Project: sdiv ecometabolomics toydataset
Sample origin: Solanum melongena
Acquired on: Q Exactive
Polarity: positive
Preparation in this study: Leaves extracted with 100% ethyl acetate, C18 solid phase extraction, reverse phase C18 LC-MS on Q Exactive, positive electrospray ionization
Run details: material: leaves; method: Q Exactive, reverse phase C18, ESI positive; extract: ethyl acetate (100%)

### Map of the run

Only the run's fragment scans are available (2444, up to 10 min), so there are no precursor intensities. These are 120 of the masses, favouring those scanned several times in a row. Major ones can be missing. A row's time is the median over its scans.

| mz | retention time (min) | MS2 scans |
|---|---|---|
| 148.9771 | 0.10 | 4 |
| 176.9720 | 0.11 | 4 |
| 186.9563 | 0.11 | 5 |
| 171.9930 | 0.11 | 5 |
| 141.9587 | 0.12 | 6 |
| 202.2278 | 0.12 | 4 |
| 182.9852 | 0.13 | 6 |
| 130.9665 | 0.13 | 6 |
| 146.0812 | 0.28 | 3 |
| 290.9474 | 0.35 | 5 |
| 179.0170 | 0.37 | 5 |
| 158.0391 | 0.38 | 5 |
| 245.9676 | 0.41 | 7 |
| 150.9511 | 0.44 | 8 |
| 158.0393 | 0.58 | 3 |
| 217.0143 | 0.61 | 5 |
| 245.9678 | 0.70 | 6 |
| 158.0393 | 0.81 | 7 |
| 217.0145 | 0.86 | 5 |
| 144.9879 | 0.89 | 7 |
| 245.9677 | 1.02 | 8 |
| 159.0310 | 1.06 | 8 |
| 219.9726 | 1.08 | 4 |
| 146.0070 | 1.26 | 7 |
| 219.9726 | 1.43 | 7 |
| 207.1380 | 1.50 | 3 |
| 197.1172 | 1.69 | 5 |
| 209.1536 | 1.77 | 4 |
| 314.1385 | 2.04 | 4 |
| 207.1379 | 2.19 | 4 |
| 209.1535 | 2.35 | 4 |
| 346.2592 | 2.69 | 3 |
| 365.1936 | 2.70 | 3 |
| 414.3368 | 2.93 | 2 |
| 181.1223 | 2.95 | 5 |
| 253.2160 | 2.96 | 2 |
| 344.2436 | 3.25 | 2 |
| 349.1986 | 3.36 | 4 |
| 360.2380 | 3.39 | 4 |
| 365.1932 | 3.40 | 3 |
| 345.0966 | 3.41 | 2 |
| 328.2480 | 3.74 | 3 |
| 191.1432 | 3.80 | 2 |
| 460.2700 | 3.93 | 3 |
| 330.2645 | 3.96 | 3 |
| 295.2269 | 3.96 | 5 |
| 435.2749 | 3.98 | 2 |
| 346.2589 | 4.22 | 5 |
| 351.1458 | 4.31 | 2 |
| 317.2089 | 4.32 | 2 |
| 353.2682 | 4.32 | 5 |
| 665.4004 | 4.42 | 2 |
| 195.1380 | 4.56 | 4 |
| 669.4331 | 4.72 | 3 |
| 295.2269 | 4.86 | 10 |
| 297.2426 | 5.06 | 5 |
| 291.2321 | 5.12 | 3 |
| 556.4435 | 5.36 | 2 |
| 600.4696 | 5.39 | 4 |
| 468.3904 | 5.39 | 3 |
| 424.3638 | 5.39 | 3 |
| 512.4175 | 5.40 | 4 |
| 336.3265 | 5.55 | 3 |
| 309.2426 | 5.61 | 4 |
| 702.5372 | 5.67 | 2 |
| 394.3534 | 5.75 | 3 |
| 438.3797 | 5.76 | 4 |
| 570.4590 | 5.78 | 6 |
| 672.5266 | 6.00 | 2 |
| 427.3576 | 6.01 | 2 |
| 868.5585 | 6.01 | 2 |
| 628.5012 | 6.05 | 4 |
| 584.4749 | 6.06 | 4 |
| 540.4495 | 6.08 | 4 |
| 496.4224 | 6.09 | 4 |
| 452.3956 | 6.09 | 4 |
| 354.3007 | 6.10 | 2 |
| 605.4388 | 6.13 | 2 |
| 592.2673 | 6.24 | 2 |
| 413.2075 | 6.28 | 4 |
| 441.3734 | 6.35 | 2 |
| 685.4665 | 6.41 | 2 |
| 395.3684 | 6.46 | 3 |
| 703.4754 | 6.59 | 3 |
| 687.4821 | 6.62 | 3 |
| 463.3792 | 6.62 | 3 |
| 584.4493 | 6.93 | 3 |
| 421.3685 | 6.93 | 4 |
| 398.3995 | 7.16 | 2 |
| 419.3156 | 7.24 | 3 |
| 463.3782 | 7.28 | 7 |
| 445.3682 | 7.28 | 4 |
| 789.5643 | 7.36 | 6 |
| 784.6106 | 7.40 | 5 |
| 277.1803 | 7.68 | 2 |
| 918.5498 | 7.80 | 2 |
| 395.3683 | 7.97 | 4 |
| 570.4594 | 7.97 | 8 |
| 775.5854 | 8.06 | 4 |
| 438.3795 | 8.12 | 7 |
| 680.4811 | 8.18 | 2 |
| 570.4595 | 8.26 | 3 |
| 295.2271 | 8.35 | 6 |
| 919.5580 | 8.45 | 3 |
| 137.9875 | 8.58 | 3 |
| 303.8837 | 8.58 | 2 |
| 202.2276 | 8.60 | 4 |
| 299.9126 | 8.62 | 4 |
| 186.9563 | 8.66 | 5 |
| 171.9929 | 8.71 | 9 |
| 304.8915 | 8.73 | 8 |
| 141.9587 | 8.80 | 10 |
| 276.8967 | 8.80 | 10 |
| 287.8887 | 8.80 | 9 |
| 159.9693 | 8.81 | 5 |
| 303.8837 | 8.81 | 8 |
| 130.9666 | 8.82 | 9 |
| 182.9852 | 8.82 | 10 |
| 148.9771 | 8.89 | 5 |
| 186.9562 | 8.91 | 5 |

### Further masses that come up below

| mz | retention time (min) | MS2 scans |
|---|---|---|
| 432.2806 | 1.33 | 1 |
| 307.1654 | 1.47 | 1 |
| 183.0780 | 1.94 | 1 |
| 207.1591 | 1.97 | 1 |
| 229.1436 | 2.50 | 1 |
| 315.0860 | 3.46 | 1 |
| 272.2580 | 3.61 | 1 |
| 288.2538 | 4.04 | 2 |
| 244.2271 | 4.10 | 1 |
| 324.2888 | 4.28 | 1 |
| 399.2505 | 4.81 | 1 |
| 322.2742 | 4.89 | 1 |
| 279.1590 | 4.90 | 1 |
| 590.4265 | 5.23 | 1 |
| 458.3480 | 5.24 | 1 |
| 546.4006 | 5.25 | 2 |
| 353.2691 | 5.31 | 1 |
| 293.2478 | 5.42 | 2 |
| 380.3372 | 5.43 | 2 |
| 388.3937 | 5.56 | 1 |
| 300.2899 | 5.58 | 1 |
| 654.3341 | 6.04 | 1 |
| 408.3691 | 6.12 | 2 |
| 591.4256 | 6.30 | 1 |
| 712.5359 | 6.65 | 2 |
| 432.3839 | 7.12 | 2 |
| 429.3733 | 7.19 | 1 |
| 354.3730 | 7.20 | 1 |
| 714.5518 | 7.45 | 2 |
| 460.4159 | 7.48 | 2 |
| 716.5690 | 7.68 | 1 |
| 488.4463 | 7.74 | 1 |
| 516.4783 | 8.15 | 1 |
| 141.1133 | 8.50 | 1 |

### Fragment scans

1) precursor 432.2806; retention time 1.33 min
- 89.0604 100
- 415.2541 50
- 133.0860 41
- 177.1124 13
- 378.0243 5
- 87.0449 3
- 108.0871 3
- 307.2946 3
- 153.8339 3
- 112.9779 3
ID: Likely Nonaethylene glycol, OCCOCCOCCOCCOCCOCCOCCOCCOCCO (C18H38O10, [M+NH4]+). Confidence 0.87. Class: Organooxygen compounds.
Annotated peaks: 415.2541 = C18H39O10+ (loss of NH3) | 177.1124 = C8H17O4+ (piece *CCOCCOCCOCCO) | 133.0860 = C6H13O3+ (piece *CCOCCOCCO) | 89.0604 = C4H9O2+ (piece *CCOCCO)
Structure candidates for C18H38O10 [M+NH4]+, most likely first: Nonaethylene glycol, OCCOCCOCCOCCOCCOCCOCCOCCOCCO, p=87% | something else, p=13%

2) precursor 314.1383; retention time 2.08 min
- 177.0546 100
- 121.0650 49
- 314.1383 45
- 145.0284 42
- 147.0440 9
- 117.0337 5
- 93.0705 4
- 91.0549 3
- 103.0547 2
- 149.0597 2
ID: Putatively feruloyltyramine (C18H19NO4, [M+H]+): COc1cc(C=CC(=O)NCCc2ccc(O)cc2)ccc1O. Belongs to Phenols.
Annotated peaks: 314.1383 = C18H20NO4+ (precursor) | 177.0546 = C10H9O3+ feruloyl acylium | 149.0597 = C9H9O2+ (piece *C=Cc1ccc(O)c(OC)c1) | 147.0440 = C9H7O2+ coumaroyl acylium | 145.0284 = C9H5O2+ | 121.0650 = C8H9O+ (piece *CCc1ccc(O)cc1) | 117.0337 = C8H5O+ | 103.0547 = C8H7+ | 93.0705 = C7H9+ | 91.0549 = C7H7+ benzyl/tropylium

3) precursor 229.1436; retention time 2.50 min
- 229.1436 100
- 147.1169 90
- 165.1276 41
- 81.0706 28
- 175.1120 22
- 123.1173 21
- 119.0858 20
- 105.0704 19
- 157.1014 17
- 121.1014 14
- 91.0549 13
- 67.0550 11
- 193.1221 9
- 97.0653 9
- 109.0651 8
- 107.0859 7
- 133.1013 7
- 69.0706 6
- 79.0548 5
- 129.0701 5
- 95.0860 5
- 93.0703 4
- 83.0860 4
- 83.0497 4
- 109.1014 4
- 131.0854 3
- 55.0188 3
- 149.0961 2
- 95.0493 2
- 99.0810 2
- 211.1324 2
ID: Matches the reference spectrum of FA 12:2;O2: C12H20O4, ion [M+H]+. Compound class: fatty acid.
Annotated peaks: 229.1436 = C12H21O4+ (precursor) | 193.1221 = C12H17O2+ (loss of 2 H2O) | 175.1120 = C12H15O+ (loss of 3 H2O) | 165.1276 = C11H17O+ (loss of CH2O2 + H2O) | 157.1014 = C12H13+ | 147.1169 = C11H15+ | 133.1013 = C10H13+ | 129.0701 = C10H9+ | 123.1173 = C9H15+ | 121.1014 = C9H13+ | 119.0858 = C9H11+ | 109.1014 = C8H13+ | 109.0651 = C7H9O+ | 107.0859 = C8H11+ | 105.0704 = C8H9+ | 99.0810 = C6H11O+ | 97.0653 = C6H9O+ | 95.0860 = C7H11+ | 95.0493 = C6H7O+ | 93.0703 = C7H9+ | 91.0549 = C7H7+ | 83.0860 = C6H11+ | 83.0497 = C5H7O+ | 81.0706 = C6H9+ | 79.0548 = C6H7+ | 69.0706 = C5H9+ | 67.0550 = C5H7+ | 55.0188 = C3H3O+

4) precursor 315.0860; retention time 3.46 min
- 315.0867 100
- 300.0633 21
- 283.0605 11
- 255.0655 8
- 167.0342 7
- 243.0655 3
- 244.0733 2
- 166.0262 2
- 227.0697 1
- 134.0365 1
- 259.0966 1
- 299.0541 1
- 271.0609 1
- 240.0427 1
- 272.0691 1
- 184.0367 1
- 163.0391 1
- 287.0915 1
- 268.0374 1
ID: Neutral formula C17H14O6 ([M+H]+); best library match Odoratin, SMILES COc1ccc(-c2coc3cc(O)c(OC)cc3c2=O)cc1O. Class: Phenylpropanoids and polyketides > Isoflavonoids.
Annotated peaks: 315.0867 = C17H15O6+ (precursor) | 300.0633 = C16H12O6+• | 283.0605 = C16H11O5+ (loss of CH4O) | 271.0609 = C15H11O5+ (loss of C2H4O) | 259.0966 = C15H15O4+ (loss of C2O2) | 255.0655 = C15H11O4+ (loss of C2H4O2) | 244.0733 = C14H12O4+• | 243.0655 = C14H11O4+ (loss of C3H4O2) | 167.0342 = C8H7O4+ | 163.0391 = C9H7O3+

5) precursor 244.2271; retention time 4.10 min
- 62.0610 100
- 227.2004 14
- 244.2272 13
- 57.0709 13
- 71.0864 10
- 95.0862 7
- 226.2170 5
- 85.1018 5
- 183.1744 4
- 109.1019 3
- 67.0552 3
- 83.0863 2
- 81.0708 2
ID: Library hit: N-lauroylethanolamine; C14H29NO2; [M+H]+; CCCCCCCCCCCC(=O)NCCO. Lipid shorthand: NAE 12:0. Chain isomers are possible. Class: Organic nitrogen compounds / Organonitrogen compounds.
Annotated peaks: 244.2272 = C14H30NO2+ (precursor) | 226.2170 = C14H28NO+ (loss of H2O) | 183.1744 = C12H23O+ (loss of C2H7NO) | 109.1019 = C8H13+ | 95.0862 = C7H11+ | 81.0708 = C6H9+ | 71.0864 = C5H11+ | 67.0552 = C5H7+ | 62.0610 = C2H8NO+ | 57.0709 = C4H9+

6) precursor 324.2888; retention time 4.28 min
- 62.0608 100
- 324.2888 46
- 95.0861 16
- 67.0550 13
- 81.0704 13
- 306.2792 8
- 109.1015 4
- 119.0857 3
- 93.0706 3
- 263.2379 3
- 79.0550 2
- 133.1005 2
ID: Lipid NAE 18:2 (C20H37NO2, [M+H]+); chains and positions are not fixed. Confidence 0.98.
Annotated peaks: 324.2888 = C20H38NO2+ (precursor) | 306.2792 = C20H36NO+ (loss of H2O) | 95.0861 = C7H11+ | 81.0704 = C6H9+ | 67.0550 = C5H7+ | 62.0608 = C2H8NO+

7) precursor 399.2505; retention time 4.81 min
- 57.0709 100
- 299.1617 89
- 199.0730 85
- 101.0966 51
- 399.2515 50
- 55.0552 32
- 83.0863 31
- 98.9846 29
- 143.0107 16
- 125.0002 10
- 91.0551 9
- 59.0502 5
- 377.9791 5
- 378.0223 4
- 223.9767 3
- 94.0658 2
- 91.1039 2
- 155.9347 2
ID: Neutral formula C18H39O7P ([M+H]+); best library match Tri(butoxyethyl)phosphate, SMILES CCCCOCCOP(=O)(OCCOCCCC)OCCOCCCC. Compound class: Organic acids and derivatives / Organic phosphoric acids and derivatives.
Annotated peaks: 399.2515 = C18H40O7P+ (precursor) | 299.1617 = C12H28O6P+ | 199.0730 = C6H16O5P+ | 143.0107 = C2H8O5P+ | 125.0002 = C2H6O4P+ | 101.0966 = C6H13O+ | 98.9846 = H4O4P+ | 83.0863 = C6H11+ | 59.0502 = C3H7O+ | 57.0709 = C4H9+ | 55.0552 = C4H7+

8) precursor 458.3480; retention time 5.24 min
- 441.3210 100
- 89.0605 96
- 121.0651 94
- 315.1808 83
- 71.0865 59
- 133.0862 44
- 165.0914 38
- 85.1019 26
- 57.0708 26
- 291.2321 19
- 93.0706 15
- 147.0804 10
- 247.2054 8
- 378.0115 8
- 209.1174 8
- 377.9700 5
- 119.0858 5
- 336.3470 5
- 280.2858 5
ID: [M+NH4]+ of C25H44O6; a weak lead is CCCCCCC(C)(C)c1ccc(OCCOCCOCCOCCOCCO)cc1 or something close to it. Confidence 0.52. Class: Benzene and substituted derivatives.
Annotated peaks: 441.3210 = C25H45O6+ (loss of NH3) | 315.1808 = C16H27O6+ | 209.1174 = C12H17O3+ | 165.0914 = C10H13O2+ | 147.0804 = C10H11O+ | 121.0651 = C8H9O+ | 119.0858 = C9H11+ | 93.0706 = C7H9+ | 85.1019 = C6H13+ | 71.0865 = C5H11+ | 57.0708 = C4H9+
Structure candidates for C25H44O6 [M+NH4]+, most likely first: CCCCCCC(C)(C)c1ccc(OCCOCCOCCOCCOCCO)cc1, p=40% | CCCCCCCCCc1ccc(OCCOCCOCCOCCOCCO)cc1, p=12% | CCC(C)CCC(CC)c1ccc(OCCOCCOCCOCCOCCO)cc1, p=3% | something else, p=45%

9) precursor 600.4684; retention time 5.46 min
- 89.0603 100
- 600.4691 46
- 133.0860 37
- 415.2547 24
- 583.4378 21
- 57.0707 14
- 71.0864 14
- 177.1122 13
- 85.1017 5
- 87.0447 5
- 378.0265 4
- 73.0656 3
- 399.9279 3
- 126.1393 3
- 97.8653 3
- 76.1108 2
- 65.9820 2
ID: Tentative: Polidocanol (C30H62O10, [M+NH4]+), CCCCCCCCCCCCOCCOCCOCCOCCOCCOCCOCCOCCOCCO, or a close isomer. Branching and double-bond position are not determined by this spectrum. (Organic oxygen compounds > Organooxygen compounds).
Annotated peaks: 600.4691 = C30H66NO10+ (precursor) | 177.1122 = C8H17O4+ | 133.0860 = C6H13O3+ | 89.0603 = C4H9O2+ | 85.1017 = C6H13+ | 73.0656 = C4H9O+ | 71.0864 = C5H11+ | 57.0707 = C4H9+

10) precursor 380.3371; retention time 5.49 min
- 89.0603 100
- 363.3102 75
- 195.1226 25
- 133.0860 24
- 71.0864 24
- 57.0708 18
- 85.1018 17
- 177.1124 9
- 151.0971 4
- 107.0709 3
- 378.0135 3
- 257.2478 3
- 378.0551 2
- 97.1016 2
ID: Likely 3,6,9,12-Tetraoxatetracosan-1-ol, CCCCCCCCCCCCOCCOCCOCCOCCO or a close isomer (C20H42O5, [M+NH4]+). Confidence 0.78. Class: Organooxygen compounds.
Annotated peaks: 195.1226 = C8H19O5+ | 85.1018 = C6H13+ | 71.0864 = C5H11+ | 57.0708 = C4H9+

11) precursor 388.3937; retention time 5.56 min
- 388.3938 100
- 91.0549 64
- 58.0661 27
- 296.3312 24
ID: [M]+ of C27H50N: N-Benzyldimethylstearyl ammonium, CCCCCCCCCCCCCCCCCC[N+](C)(C)Cc1ccccc1, or an isomer much like it. Confidence 0.97. Class: Benzene and substituted derivatives.
Annotated peaks: 388.3938 = C27H50N+ (precursor) | 296.3312 = C20H42N+ (loss of C7H8) | 91.0549 = C7H7+ | 58.0661 = C3H8N+

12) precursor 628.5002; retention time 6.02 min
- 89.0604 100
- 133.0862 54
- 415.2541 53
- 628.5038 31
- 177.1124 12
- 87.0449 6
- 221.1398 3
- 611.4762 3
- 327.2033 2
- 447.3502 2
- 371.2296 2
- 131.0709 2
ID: [M+NH4]+ of C32H66O10; a weak lead is CCCCCCCCCCCCCCOCCOCCOCCOCCOCCOCCOCCOCCOCCO or something close to it. Confidence 0.65. Class: Organooxygen compounds.
Annotated peaks: 628.5038 = C32H70NO10+ (precursor) | 415.2541 = C18H39O10+ | 177.1124 = C8H17O4+ | 133.0862 = C6H13O3+ | 89.0604 = C4H9O2+ | 87.0449 = C4H7O2+

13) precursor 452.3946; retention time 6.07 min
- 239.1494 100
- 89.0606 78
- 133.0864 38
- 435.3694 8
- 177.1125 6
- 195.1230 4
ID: Likely CCCCCCCCCCCCCCOCCOCCOCCOCCOCCO or a close isomer (C24H50O6, [M+NH4]+). Confidence 0.75. Class: Organooxygen compounds.
Annotated peaks: 435.3694 = C24H51O6+ (loss of NH3) | 239.1494 = C10H23O6+

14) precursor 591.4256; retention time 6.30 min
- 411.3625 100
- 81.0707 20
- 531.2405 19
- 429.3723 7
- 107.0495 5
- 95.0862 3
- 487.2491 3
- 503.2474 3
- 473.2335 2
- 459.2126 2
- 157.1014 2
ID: [M+H]+ of C35H58O7; a weak lead is CCC(CCC(C)C1CCC2C3C(=O)C=C4CC(OC5OC(CO)C(O)C(O)C5O)CCC4(C)C3CCC12C)C(C)C or something close to it. Confidence 0.64. Class: Steroids and steroid derivatives.
Annotated peaks: 411.3625 = C29H47O+ | 107.0495 = C7H7O+ | 81.0707 = C6H9+

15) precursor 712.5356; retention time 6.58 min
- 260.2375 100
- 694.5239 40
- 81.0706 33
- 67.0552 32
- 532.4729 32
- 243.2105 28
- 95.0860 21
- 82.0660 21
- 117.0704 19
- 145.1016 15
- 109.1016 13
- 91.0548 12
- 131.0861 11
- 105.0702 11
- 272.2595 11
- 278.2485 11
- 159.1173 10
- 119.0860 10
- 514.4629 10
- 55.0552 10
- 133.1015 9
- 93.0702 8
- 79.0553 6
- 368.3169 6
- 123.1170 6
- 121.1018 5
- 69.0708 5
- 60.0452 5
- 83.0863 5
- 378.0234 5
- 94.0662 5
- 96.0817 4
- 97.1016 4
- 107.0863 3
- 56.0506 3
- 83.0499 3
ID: A weak lead: HexCer 34:3;O3, C40H73NO9, [M+H]+. Confidence 0.60.
Annotated peaks: 532.4729 = C34H62NO3+ | 514.4629 = C34H60NO2+ | 368.3169 = C22H42NO3+ | 278.2485 = C18H32NO+ | 272.2595 = C16H34NO2+ | 260.2375 = C18H30N+ | 159.1173 = C12H15+ | 145.1016 = C11H13+ | 133.1015 = C10H13+ | 131.0861 = C10H11+ | 123.1170 = C9H15+ | 121.1018 = C9H13+ | 119.0860 = C9H11+ | 117.0704 = C9H9+ | 109.1016 = C8H13+ | 105.0702 = C8H9+ | 95.0860 = C7H11+ | 94.0662 = C6H8N+ | 93.0702 = C7H9+ | 91.0548 = C7H7+ | 83.0863 = C6H11+ | 82.0660 = C5H8N+ | 81.0706 = C6H9+ | 79.0553 = C6H7+ | 69.0708 = C5H9+ | 67.0552 = C5H7+ | 60.0452 = C2H6NO+ | 55.0552 = C4H7+

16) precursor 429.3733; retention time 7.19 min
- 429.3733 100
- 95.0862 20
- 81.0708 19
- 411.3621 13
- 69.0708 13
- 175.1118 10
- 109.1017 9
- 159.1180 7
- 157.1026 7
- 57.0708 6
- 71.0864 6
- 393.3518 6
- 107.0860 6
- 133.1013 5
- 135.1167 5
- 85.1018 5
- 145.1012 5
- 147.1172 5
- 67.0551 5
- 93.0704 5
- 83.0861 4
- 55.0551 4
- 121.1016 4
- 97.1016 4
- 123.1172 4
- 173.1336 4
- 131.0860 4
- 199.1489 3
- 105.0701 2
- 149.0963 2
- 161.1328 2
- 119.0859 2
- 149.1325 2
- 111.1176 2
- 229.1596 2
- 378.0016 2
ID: [M+H]+ of C29H48O2; a weak lead is CCC(CCC(C)C1CCC2C3C(=O)C=C4CC(O)CCC4(C)C3CCC12C)C(C)C or something close to it. Confidence 0.51. Class: Steroids and steroid derivatives.
Annotated peaks: 429.3733 = C29H49O2+ (precursor) | 411.3621 = C29H47O+ (loss of H2O) | 393.3518 = C29H45+ (loss of 2 H2O) | 229.1596 = C16H21O+ | 199.1489 = C15H19+ | 175.1118 = C12H15O+ | 173.1336 = C13H17+ | 161.1328 = C12H17+ | 159.1180 = C12H15+ | 157.1026 = C12H13+ | 149.1325 = C11H17+ | 149.0963 = C10H13O+ | 147.1172 = C11H15+ | 145.1012 = C11H13+ | 135.1167 = C10H15+ | 133.1013 = C10H13+ | 131.0860 = C10H11+ | 123.1172 = C9H15+ | 121.1016 = C9H13+ | 119.0859 = C9H11+ | 111.1176 = C8H15+ | 109.1017 = C8H13+ | 107.0860 = C8H11+ | 105.0701 = C8H9+ | 97.1016 = C7H13+ | 95.0862 = C7H11+ | 93.0704 = C7H9+ | 85.1018 = C6H13+ | 83.0861 = C6H11+ | 81.0708 = C6H9+ | 71.0864 = C5H11+ | 69.0708 = C5H9+ | 67.0551 = C5H7+ | 57.0708 = C4H9+ | 55.0551 = C4H7+
Structure candidates for C29H48O2 [M+H]+, most likely first: CCC(CCC(C)C1CCC2C3C(=O)C=C4CC(O)CCC4(C)C3CCC12C)C(C)C, p=46% | Stigmastane-3,6-dione, CCC(CCC(C)C1CCC2C3CC(=O)C4CC(=O)CCC4(C)C3CCC12C)C(C)C, p=8% | CCC(CCC(C)C1CCC2C3C(C=O)=C4CC(O)CCC4(C)C3CCC12C)C(C)C, p=4% | CCC(CCC(C)C1CCC2C3C(=O)C(=O)C4CCCCC4(C)C3CCC12C)C(C)C, p=3% | something else, p=39%

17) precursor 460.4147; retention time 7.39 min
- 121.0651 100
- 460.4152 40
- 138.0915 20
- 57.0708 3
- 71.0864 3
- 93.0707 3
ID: Level 2: N-Docosanoyltyramine | C30H53NO2 | [M+H]+ | c1(O)ccc(CCNC(=O)CCCCCCCCCCCCCCCCCCCCC)cc1 Chain isomers are possible. (Phenols).
Annotated peaks: 460.4152 = C30H54NO2+ (precursor) | 138.0915 = C8H12NO+ | 121.0651 = C8H9O+ | 93.0707 = C7H9+ | 71.0864 = C5H11+ | 57.0708 = C4H9+

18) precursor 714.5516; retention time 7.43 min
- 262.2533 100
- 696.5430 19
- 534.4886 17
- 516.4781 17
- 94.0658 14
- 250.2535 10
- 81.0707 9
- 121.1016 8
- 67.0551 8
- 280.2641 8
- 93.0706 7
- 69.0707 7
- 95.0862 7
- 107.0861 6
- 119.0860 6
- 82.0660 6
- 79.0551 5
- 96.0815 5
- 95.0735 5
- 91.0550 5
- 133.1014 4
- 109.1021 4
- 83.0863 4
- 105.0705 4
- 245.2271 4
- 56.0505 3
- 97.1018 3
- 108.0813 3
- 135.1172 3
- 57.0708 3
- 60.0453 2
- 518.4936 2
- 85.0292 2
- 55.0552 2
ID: A weak lead: HexCer 34:2;O3, C40H75NO9, [M+H]+. Confidence 0.61.
Annotated peaks: 696.5430 = C40H74NO8+ (loss of H2O) | 534.4886 = C34H64NO3+ | 516.4781 = C34H62NO2+ | 280.2641 = C18H34NO+ | 262.2533 = C18H32N+ | 250.2535 = C17H32N+ | 133.1014 = C10H13+ | 121.1016 = C9H13+ | 119.0860 = C9H11+ | 109.1021 = C8H13+ | 107.0861 = C8H11+ | 96.0815 = C6H10N+ | 95.0862 = C7H11+ | 94.0658 = C6H8N+ | 93.0706 = C7H9+ | 91.0550 = C7H7+ | 82.0660 = C5H8N+ | 81.0707 = C6H9+ | 79.0551 = C6H7+ | 69.0707 = C5H9+ | 67.0551 = C5H7+

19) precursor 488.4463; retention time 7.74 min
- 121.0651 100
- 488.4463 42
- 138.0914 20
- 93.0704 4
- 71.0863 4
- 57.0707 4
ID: Level 2: N-Tetracosanoyltyramine | C32H57NO2 | [M+H]+ | CCCCCCCCCCCCCCCCCCCCCCCC(=O)NCCc1ccc(O)cc1 Chain, branch and double-bond positions are not determined. Class: Benzenoids > Phenols.
Annotated peaks: 488.4463 = C32H58NO2+ (precursor) | 138.0914 = C8H12NO+ | 121.0651 = C8H9O+ | 93.0704 = C7H9+ | 71.0863 = C5H11+ | 57.0707 = C4H9+

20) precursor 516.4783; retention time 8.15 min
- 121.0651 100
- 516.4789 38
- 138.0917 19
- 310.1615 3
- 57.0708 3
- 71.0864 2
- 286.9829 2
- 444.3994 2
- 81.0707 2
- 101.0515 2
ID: [M+H]+ of C34H61NO2; a weak lead is N-[2-(4-hydroxyphenyl)ethyl]hexacosanamide, CCCCCCCCCCCCCCCCCCCCCCCCCC(=O)NCCc1ccc(O)cc1 or something close to it. Confidence 0.56. Class: Phenols.
Annotated peaks: 516.4789 = C34H62NO2+ (precursor) | 138.0917 = C8H12NO+ | 121.0651 = C8H9O+

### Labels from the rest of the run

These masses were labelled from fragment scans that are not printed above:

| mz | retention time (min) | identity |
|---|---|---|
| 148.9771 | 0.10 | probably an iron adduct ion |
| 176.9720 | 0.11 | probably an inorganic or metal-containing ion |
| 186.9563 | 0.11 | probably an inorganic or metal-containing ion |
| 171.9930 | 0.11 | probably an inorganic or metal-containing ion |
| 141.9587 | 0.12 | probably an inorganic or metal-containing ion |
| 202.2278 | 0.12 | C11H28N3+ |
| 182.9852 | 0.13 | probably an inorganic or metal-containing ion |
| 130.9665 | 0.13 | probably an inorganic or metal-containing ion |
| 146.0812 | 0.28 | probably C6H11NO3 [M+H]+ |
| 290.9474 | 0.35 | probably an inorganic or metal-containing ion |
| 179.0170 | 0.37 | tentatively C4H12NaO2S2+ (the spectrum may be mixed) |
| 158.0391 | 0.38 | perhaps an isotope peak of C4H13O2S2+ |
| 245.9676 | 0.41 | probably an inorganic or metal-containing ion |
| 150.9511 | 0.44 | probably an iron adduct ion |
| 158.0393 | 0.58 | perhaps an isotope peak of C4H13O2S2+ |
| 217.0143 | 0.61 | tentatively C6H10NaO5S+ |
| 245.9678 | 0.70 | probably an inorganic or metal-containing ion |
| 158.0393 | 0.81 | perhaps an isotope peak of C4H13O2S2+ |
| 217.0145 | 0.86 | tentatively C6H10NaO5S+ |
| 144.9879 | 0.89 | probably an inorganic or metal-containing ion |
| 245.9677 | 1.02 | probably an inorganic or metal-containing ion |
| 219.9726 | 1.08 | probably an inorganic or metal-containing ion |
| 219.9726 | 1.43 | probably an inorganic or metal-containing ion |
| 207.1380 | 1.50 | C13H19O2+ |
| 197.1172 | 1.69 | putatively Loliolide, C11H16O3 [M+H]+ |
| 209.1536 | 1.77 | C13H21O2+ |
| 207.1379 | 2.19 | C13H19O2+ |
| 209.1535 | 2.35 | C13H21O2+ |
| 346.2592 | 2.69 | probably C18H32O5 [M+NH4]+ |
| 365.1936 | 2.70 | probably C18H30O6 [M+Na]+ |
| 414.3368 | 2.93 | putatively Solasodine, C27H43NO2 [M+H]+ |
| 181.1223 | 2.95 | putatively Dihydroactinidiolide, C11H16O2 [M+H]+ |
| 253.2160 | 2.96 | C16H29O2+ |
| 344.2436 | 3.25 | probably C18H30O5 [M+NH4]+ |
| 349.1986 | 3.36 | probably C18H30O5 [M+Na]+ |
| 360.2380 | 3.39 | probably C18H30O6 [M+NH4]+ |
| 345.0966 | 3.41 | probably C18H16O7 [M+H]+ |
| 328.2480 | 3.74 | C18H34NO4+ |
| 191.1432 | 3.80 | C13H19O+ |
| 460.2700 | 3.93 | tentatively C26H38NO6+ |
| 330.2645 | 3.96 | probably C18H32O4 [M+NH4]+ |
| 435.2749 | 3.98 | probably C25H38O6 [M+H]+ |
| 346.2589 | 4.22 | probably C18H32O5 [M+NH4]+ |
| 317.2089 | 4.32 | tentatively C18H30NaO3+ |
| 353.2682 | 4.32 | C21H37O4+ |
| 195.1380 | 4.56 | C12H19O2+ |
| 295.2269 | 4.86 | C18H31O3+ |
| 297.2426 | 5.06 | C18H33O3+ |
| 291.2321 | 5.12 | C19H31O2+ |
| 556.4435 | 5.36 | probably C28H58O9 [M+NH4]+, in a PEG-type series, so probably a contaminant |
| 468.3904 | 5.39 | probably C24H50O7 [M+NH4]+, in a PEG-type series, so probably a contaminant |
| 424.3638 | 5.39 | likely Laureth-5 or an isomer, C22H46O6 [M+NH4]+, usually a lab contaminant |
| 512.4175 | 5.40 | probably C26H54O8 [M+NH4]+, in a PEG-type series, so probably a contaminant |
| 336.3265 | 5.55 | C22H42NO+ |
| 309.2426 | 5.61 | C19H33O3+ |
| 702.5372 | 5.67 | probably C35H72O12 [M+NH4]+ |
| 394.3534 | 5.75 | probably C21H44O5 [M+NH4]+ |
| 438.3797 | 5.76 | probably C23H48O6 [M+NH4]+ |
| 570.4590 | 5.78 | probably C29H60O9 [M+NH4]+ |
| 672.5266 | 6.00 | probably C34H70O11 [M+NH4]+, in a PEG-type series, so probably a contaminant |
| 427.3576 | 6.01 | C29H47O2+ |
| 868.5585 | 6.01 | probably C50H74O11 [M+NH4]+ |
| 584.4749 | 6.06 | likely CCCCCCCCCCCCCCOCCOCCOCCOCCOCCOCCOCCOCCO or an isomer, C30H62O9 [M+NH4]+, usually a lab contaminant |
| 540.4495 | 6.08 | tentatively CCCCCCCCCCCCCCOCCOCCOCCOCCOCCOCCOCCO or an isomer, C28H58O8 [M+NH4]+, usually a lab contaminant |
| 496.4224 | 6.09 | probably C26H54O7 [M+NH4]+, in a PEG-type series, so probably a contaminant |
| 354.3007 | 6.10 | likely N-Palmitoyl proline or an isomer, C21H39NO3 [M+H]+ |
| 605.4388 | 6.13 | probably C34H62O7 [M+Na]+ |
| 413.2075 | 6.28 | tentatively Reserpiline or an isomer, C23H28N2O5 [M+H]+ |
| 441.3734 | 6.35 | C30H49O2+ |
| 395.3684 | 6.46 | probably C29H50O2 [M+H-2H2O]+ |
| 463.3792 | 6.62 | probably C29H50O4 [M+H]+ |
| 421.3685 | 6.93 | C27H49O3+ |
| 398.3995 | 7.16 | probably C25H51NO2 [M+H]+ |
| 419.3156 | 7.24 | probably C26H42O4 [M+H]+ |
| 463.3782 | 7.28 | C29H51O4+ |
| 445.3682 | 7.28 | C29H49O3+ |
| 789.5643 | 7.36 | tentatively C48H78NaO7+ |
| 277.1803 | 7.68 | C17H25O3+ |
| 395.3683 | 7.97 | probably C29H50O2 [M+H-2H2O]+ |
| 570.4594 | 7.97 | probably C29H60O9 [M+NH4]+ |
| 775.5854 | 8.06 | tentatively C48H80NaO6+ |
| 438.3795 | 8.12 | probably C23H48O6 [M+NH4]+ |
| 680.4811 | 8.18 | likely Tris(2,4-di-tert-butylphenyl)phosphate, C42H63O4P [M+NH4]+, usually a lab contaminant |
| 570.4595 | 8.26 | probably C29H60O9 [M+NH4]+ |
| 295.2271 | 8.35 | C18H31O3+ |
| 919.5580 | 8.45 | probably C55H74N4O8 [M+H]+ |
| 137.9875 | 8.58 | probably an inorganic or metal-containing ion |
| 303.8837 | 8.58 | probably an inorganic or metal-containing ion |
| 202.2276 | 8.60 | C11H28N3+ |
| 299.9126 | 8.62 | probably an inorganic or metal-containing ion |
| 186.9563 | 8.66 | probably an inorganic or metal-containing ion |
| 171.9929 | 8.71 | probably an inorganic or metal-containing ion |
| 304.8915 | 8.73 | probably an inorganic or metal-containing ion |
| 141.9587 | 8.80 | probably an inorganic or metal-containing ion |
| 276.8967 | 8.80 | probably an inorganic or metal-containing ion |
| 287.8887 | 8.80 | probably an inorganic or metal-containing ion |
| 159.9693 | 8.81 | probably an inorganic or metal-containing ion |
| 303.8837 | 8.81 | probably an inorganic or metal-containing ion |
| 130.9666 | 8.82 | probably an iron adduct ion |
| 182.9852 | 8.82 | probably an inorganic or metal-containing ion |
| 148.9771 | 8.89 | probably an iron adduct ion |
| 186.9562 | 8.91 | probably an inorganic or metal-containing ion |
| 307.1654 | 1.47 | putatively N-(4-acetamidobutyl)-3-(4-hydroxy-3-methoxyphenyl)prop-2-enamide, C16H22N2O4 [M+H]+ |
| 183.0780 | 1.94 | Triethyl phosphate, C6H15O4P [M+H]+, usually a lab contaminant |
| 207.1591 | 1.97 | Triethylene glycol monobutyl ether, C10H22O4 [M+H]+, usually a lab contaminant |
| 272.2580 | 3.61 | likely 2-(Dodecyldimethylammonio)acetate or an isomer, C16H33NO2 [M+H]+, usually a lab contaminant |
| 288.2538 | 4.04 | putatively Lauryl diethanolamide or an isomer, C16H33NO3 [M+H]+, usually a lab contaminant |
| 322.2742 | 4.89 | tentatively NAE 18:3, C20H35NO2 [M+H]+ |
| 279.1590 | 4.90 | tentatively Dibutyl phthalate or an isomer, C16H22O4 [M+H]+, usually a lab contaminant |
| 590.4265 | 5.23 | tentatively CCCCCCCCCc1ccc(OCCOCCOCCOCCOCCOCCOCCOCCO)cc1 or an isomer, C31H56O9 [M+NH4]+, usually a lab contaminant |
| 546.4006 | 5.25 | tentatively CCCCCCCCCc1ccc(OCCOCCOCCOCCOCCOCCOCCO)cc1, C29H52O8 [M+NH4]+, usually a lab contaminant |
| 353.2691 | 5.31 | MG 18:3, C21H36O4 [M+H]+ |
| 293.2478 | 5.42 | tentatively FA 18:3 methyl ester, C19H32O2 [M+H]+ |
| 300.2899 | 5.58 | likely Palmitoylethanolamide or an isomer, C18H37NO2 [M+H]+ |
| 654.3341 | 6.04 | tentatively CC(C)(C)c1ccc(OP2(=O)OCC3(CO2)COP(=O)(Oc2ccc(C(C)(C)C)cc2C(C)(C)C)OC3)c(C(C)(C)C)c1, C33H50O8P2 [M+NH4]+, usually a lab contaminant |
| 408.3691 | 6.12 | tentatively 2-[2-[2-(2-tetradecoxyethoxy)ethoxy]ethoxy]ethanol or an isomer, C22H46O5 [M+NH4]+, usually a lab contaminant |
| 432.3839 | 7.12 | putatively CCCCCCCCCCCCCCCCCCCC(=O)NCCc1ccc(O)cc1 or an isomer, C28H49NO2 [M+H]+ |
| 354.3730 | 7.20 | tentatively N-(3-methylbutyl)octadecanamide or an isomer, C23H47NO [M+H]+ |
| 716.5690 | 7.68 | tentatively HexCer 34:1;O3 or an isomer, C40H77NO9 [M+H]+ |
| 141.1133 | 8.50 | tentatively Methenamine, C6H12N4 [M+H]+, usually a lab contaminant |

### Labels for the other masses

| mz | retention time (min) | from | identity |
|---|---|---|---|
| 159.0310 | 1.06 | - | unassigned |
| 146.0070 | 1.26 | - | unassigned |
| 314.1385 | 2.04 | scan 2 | putatively feruloyltyramine, C18H19NO4 [M+H]+ |
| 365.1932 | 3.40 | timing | probably [M+Na]+ of the molecule that gives 360.2380 (C18H30O6) |
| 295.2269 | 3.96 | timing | probably [M+H-H2O]+ of the molecule that gives 330.2645 (C18H32O4) |
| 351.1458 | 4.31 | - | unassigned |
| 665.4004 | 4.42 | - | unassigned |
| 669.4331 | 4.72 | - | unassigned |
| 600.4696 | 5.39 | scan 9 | tentatively Polidocanol or an isomer, C30H62O10 [M+NH4]+, usually a lab contaminant |
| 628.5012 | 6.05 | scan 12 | tentatively CCCCCCCCCCCCCCOCCOCCOCCOCCOCCOCCOCCOCCOCCO or an isomer, C32H66O10 [M+NH4]+, usually a lab contaminant |
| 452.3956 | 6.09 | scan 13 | likely CCCCCCCCCCCCCCOCCOCCOCCOCCOCCO or an isomer, C24H50O6 [M+NH4]+, usually a lab contaminant |
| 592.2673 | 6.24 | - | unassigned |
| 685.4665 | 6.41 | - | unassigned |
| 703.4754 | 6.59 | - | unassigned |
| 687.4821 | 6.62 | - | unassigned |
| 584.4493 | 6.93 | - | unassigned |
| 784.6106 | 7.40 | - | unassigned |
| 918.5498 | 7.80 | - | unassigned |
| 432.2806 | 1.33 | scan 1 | likely Nonaethylene glycol, C18H38O10 [M+NH4]+, usually a lab contaminant |
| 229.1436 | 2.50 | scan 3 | putatively FA 12:2;O2, C12H20O4 [M+H]+ |
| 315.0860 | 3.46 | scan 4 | putatively Odoratin, C17H14O6 [M+H]+ |
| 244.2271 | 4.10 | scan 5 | putatively N-lauroylethanolamine or an isomer, C14H29NO2 [M+H]+ |
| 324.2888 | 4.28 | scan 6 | NAE 18:2, C20H37NO2 [M+H]+ |
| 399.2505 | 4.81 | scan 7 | putatively Tri(butoxyethyl)phosphate, C18H39O7P [M+H]+, usually a lab contaminant |
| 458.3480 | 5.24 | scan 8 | tentatively CCCCCCC(C)(C)c1ccc(OCCOCCOCCOCCOCCO)cc1 or an isomer, C25H44O6 [M+NH4]+, usually a lab contaminant |
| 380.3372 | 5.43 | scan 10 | likely 3,6,9,12-Tetraoxatetracosan-1-ol or an isomer, C20H42O5 [M+NH4]+, usually a lab contaminant |
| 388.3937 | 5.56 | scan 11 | N-Benzyldimethylstearyl ammonium or an isomer, C27H50N [M]+, usually a lab contaminant |
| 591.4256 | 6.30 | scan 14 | tentatively CCC(CCC(C)C1CCC2C3C(=O)C=C4CC(OC5OC(CO)C(O)C(O)C5O)CCC4(C)C3CCC12C)C(C)C or an isomer, C35H58O7 [M+H]+ |
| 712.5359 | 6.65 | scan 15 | tentatively HexCer 34:3;O3, C40H73NO9 [M+H]+ |
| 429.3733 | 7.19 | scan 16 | tentatively CCC(CCC(C)C1CCC2C3C(=O)C=C4CC(O)CCC4(C)C3CCC12C)C(C)C or an isomer, C29H48O2 [M+H]+ |
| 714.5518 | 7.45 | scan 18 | tentatively HexCer 34:2;O3, C40H75NO9 [M+H]+ |
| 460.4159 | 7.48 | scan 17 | putatively N-Docosanoyltyramine or an isomer, C30H53NO2 [M+H]+ |
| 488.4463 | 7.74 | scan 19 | putatively N-Tetracosanoyltyramine or an isomer, C32H57NO2 [M+H]+ |
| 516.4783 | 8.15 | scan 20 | tentatively N-[2-(4-hydroxyphenyl)ethyl]hexacosanamide or an isomer, C34H61NO2 [M+H]+ |

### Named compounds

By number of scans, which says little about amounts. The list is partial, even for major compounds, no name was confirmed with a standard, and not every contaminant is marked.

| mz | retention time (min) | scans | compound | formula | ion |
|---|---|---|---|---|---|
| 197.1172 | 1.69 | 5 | putatively Loliolide | C11H16O3 | [M+H]+ |
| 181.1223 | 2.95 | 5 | putatively Dihydroactinidiolide | C11H16O2 | [M+H]+ |
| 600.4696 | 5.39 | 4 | tentatively Polidocanol or an isomer, usually a lab contaminant | C30H62O10 | [M+NH4]+ |
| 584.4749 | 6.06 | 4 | likely CCCCCCCCCCCCCCOCCOCCOCCOCCOCCOCCOCCOCCO or an isomer, usually a lab contaminant | C30H62O9 | [M+NH4]+ |
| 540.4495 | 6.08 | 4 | tentatively CCCCCCCCCCCCCCOCCOCCOCCOCCOCCOCCOCCO or an isomer, usually a lab contaminant | C28H58O8 | [M+NH4]+ |
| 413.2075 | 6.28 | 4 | tentatively Reserpiline or an isomer | C23H28N2O5 | [M+H]+ |
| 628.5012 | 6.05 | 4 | tentatively CCCCCCCCCCCCCCOCCOCCOCCOCCOCCOCCOCCOCCOCCO or an isomer, usually a lab contaminant | C32H66O10 | [M+NH4]+ |
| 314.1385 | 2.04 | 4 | putatively feruloyltyramine | C18H19NO4 | [M+H]+ |
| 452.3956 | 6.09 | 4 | likely CCCCCCCCCCCCCCOCCOCCOCCOCCOCCO or an isomer, usually a lab contaminant | C24H50O6 | [M+NH4]+ |
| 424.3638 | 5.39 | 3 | likely Laureth-5 or an isomer, usually a lab contaminant | C22H46O6 | [M+NH4]+ |
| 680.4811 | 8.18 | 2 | likely Tris(2,4-di-tert-butylphenyl)phosphate, usually a lab contaminant | C42H63O4P | [M+NH4]+ |
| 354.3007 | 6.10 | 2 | likely N-Palmitoyl proline or an isomer | C21H39NO3 | [M+H]+ |
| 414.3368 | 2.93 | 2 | putatively Solasodine | C27H43NO2 | [M+H]+ |
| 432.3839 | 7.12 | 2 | putatively CCCCCCCCCCCCCCCCCCCC(=O)NCCc1ccc(O)cc1 or an isomer | C28H49NO2 | [M+H]+ |
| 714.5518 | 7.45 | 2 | tentatively HexCer 34:2;O3 | C40H75NO9 | [M+H]+ |
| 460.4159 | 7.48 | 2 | putatively N-Docosanoyltyramine or an isomer | C30H53NO2 | [M+H]+ |
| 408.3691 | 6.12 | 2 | tentatively 2-[2-[2-(2-tetradecoxyethoxy)ethoxy]ethoxy]ethanol or an isomer, usually a lab contaminant | C22H46O5 | [M+NH4]+ |
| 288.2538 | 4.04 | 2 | putatively Lauryl diethanolamide or an isomer, usually a lab contaminant | C16H33NO3 | [M+H]+ |
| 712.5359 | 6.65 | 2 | tentatively HexCer 34:3;O3 | C40H73NO9 | [M+H]+ |
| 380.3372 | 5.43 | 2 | likely 3,6,9,12-Tetraoxatetracosan-1-ol or an isomer, usually a lab contaminant | C20H42O5 | [M+NH4]+ |
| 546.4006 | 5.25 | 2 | tentatively CCCCCCCCCc1ccc(OCCOCCOCCOCCOCCOCCOCCO)cc1, usually a lab contaminant | C29H52O8 | [M+NH4]+ |
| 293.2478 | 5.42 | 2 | tentatively FA 18:3 methyl ester | C19H32O2 | [M+H]+ |
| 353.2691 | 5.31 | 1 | MG 18:3 | C21H36O4 | [M+H]+ |
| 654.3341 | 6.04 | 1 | tentatively CC(C)(C)c1ccc(OP2(=O)OCC3(CO2)COP(=O)(Oc2ccc(C(C)(C)C)cc2C(C)(C)C)OC3)c(C(C)(C)C)c1, usually a lab contaminant | C33H50O8P2 | [M+NH4]+ |
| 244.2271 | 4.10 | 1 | putatively N-lauroylethanolamine or an isomer | C14H29NO2 | [M+H]+ |
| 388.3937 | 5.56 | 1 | N-Benzyldimethylstearyl ammonium or an isomer, usually a lab contaminant | C27H50N | [M]+ |
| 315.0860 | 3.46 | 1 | putatively Odoratin | C17H14O6 | [M+H]+ |
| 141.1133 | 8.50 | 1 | tentatively Methenamine, usually a lab contaminant | C6H12N4 | [M+H]+ |
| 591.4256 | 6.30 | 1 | tentatively CCC(CCC(C)C1CCC2C3C(=O)C=C4CC(OC5OC(CO)C(O)C(O)C5O)CCC4(C)C3CCC12C)C(C)C or an isomer | C35H58O7 | [M+H]+ |
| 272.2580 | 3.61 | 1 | likely 2-(Dodecyldimethylammonio)acetate or an isomer, usually a lab contaminant | C16H33NO2 | [M+H]+ |
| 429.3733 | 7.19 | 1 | tentatively CCC(CCC(C)C1CCC2C3C(=O)C=C4CC(O)CCC4(C)C3CCC12C)C(C)C or an isomer | C29H48O2 | [M+H]+ |
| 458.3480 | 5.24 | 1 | tentatively CCCCCCC(C)(C)c1ccc(OCCOCCOCCOCCOCCO)cc1 or an isomer, usually a lab contaminant | C25H44O6 | [M+NH4]+ |
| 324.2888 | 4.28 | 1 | NAE 18:2 | C20H37NO2 | [M+H]+ |
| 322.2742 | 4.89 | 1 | tentatively NAE 18:3 | C20H35NO2 | [M+H]+ |
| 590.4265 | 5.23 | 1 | tentatively CCCCCCCCCc1ccc(OCCOCCOCCOCCOCCOCCOCCOCCO)cc1 or an isomer, usually a lab contaminant | C31H56O9 | [M+NH4]+ |
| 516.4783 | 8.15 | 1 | tentatively N-[2-(4-hydroxyphenyl)ethyl]hexacosanamide or an isomer | C34H61NO2 | [M+H]+ |
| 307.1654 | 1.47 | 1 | putatively N-(4-acetamidobutyl)-3-(4-hydroxy-3-methoxyphenyl)prop-2-enamide | C16H22N2O4 | [M+H]+ |
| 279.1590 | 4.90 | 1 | tentatively Dibutyl phthalate or an isomer, usually a lab contaminant | C16H22O4 | [M+H]+ |
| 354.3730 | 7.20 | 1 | tentatively N-(3-methylbutyl)octadecanamide or an isomer | C23H47NO | [M+H]+ |
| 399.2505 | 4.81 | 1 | putatively Tri(butoxyethyl)phosphate, usually a lab contaminant | C18H39O7P | [M+H]+ |
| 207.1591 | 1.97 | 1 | Triethylene glycol monobutyl ether, usually a lab contaminant | C10H22O4 | [M+H]+ |
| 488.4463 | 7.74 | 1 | putatively N-Tetracosanoyltyramine or an isomer | C32H57NO2 | [M+H]+ |
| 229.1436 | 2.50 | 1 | putatively FA 12:2;O2 | C12H20O4 | [M+H]+ |
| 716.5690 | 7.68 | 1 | tentatively HexCer 34:1;O3 or an isomer | C40H77NO9 | [M+H]+ |
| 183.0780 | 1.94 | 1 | Triethyl phosphate, usually a lab contaminant | C6H15O4P | [M+H]+ |
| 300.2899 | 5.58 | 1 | likely Palmitoylethanolamide or an isomer | C18H37NO2 | [M+H]+ |
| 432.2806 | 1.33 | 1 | likely Nonaethylene glycol, usually a lab contaminant | C18H38O10 | [M+NH4]+ |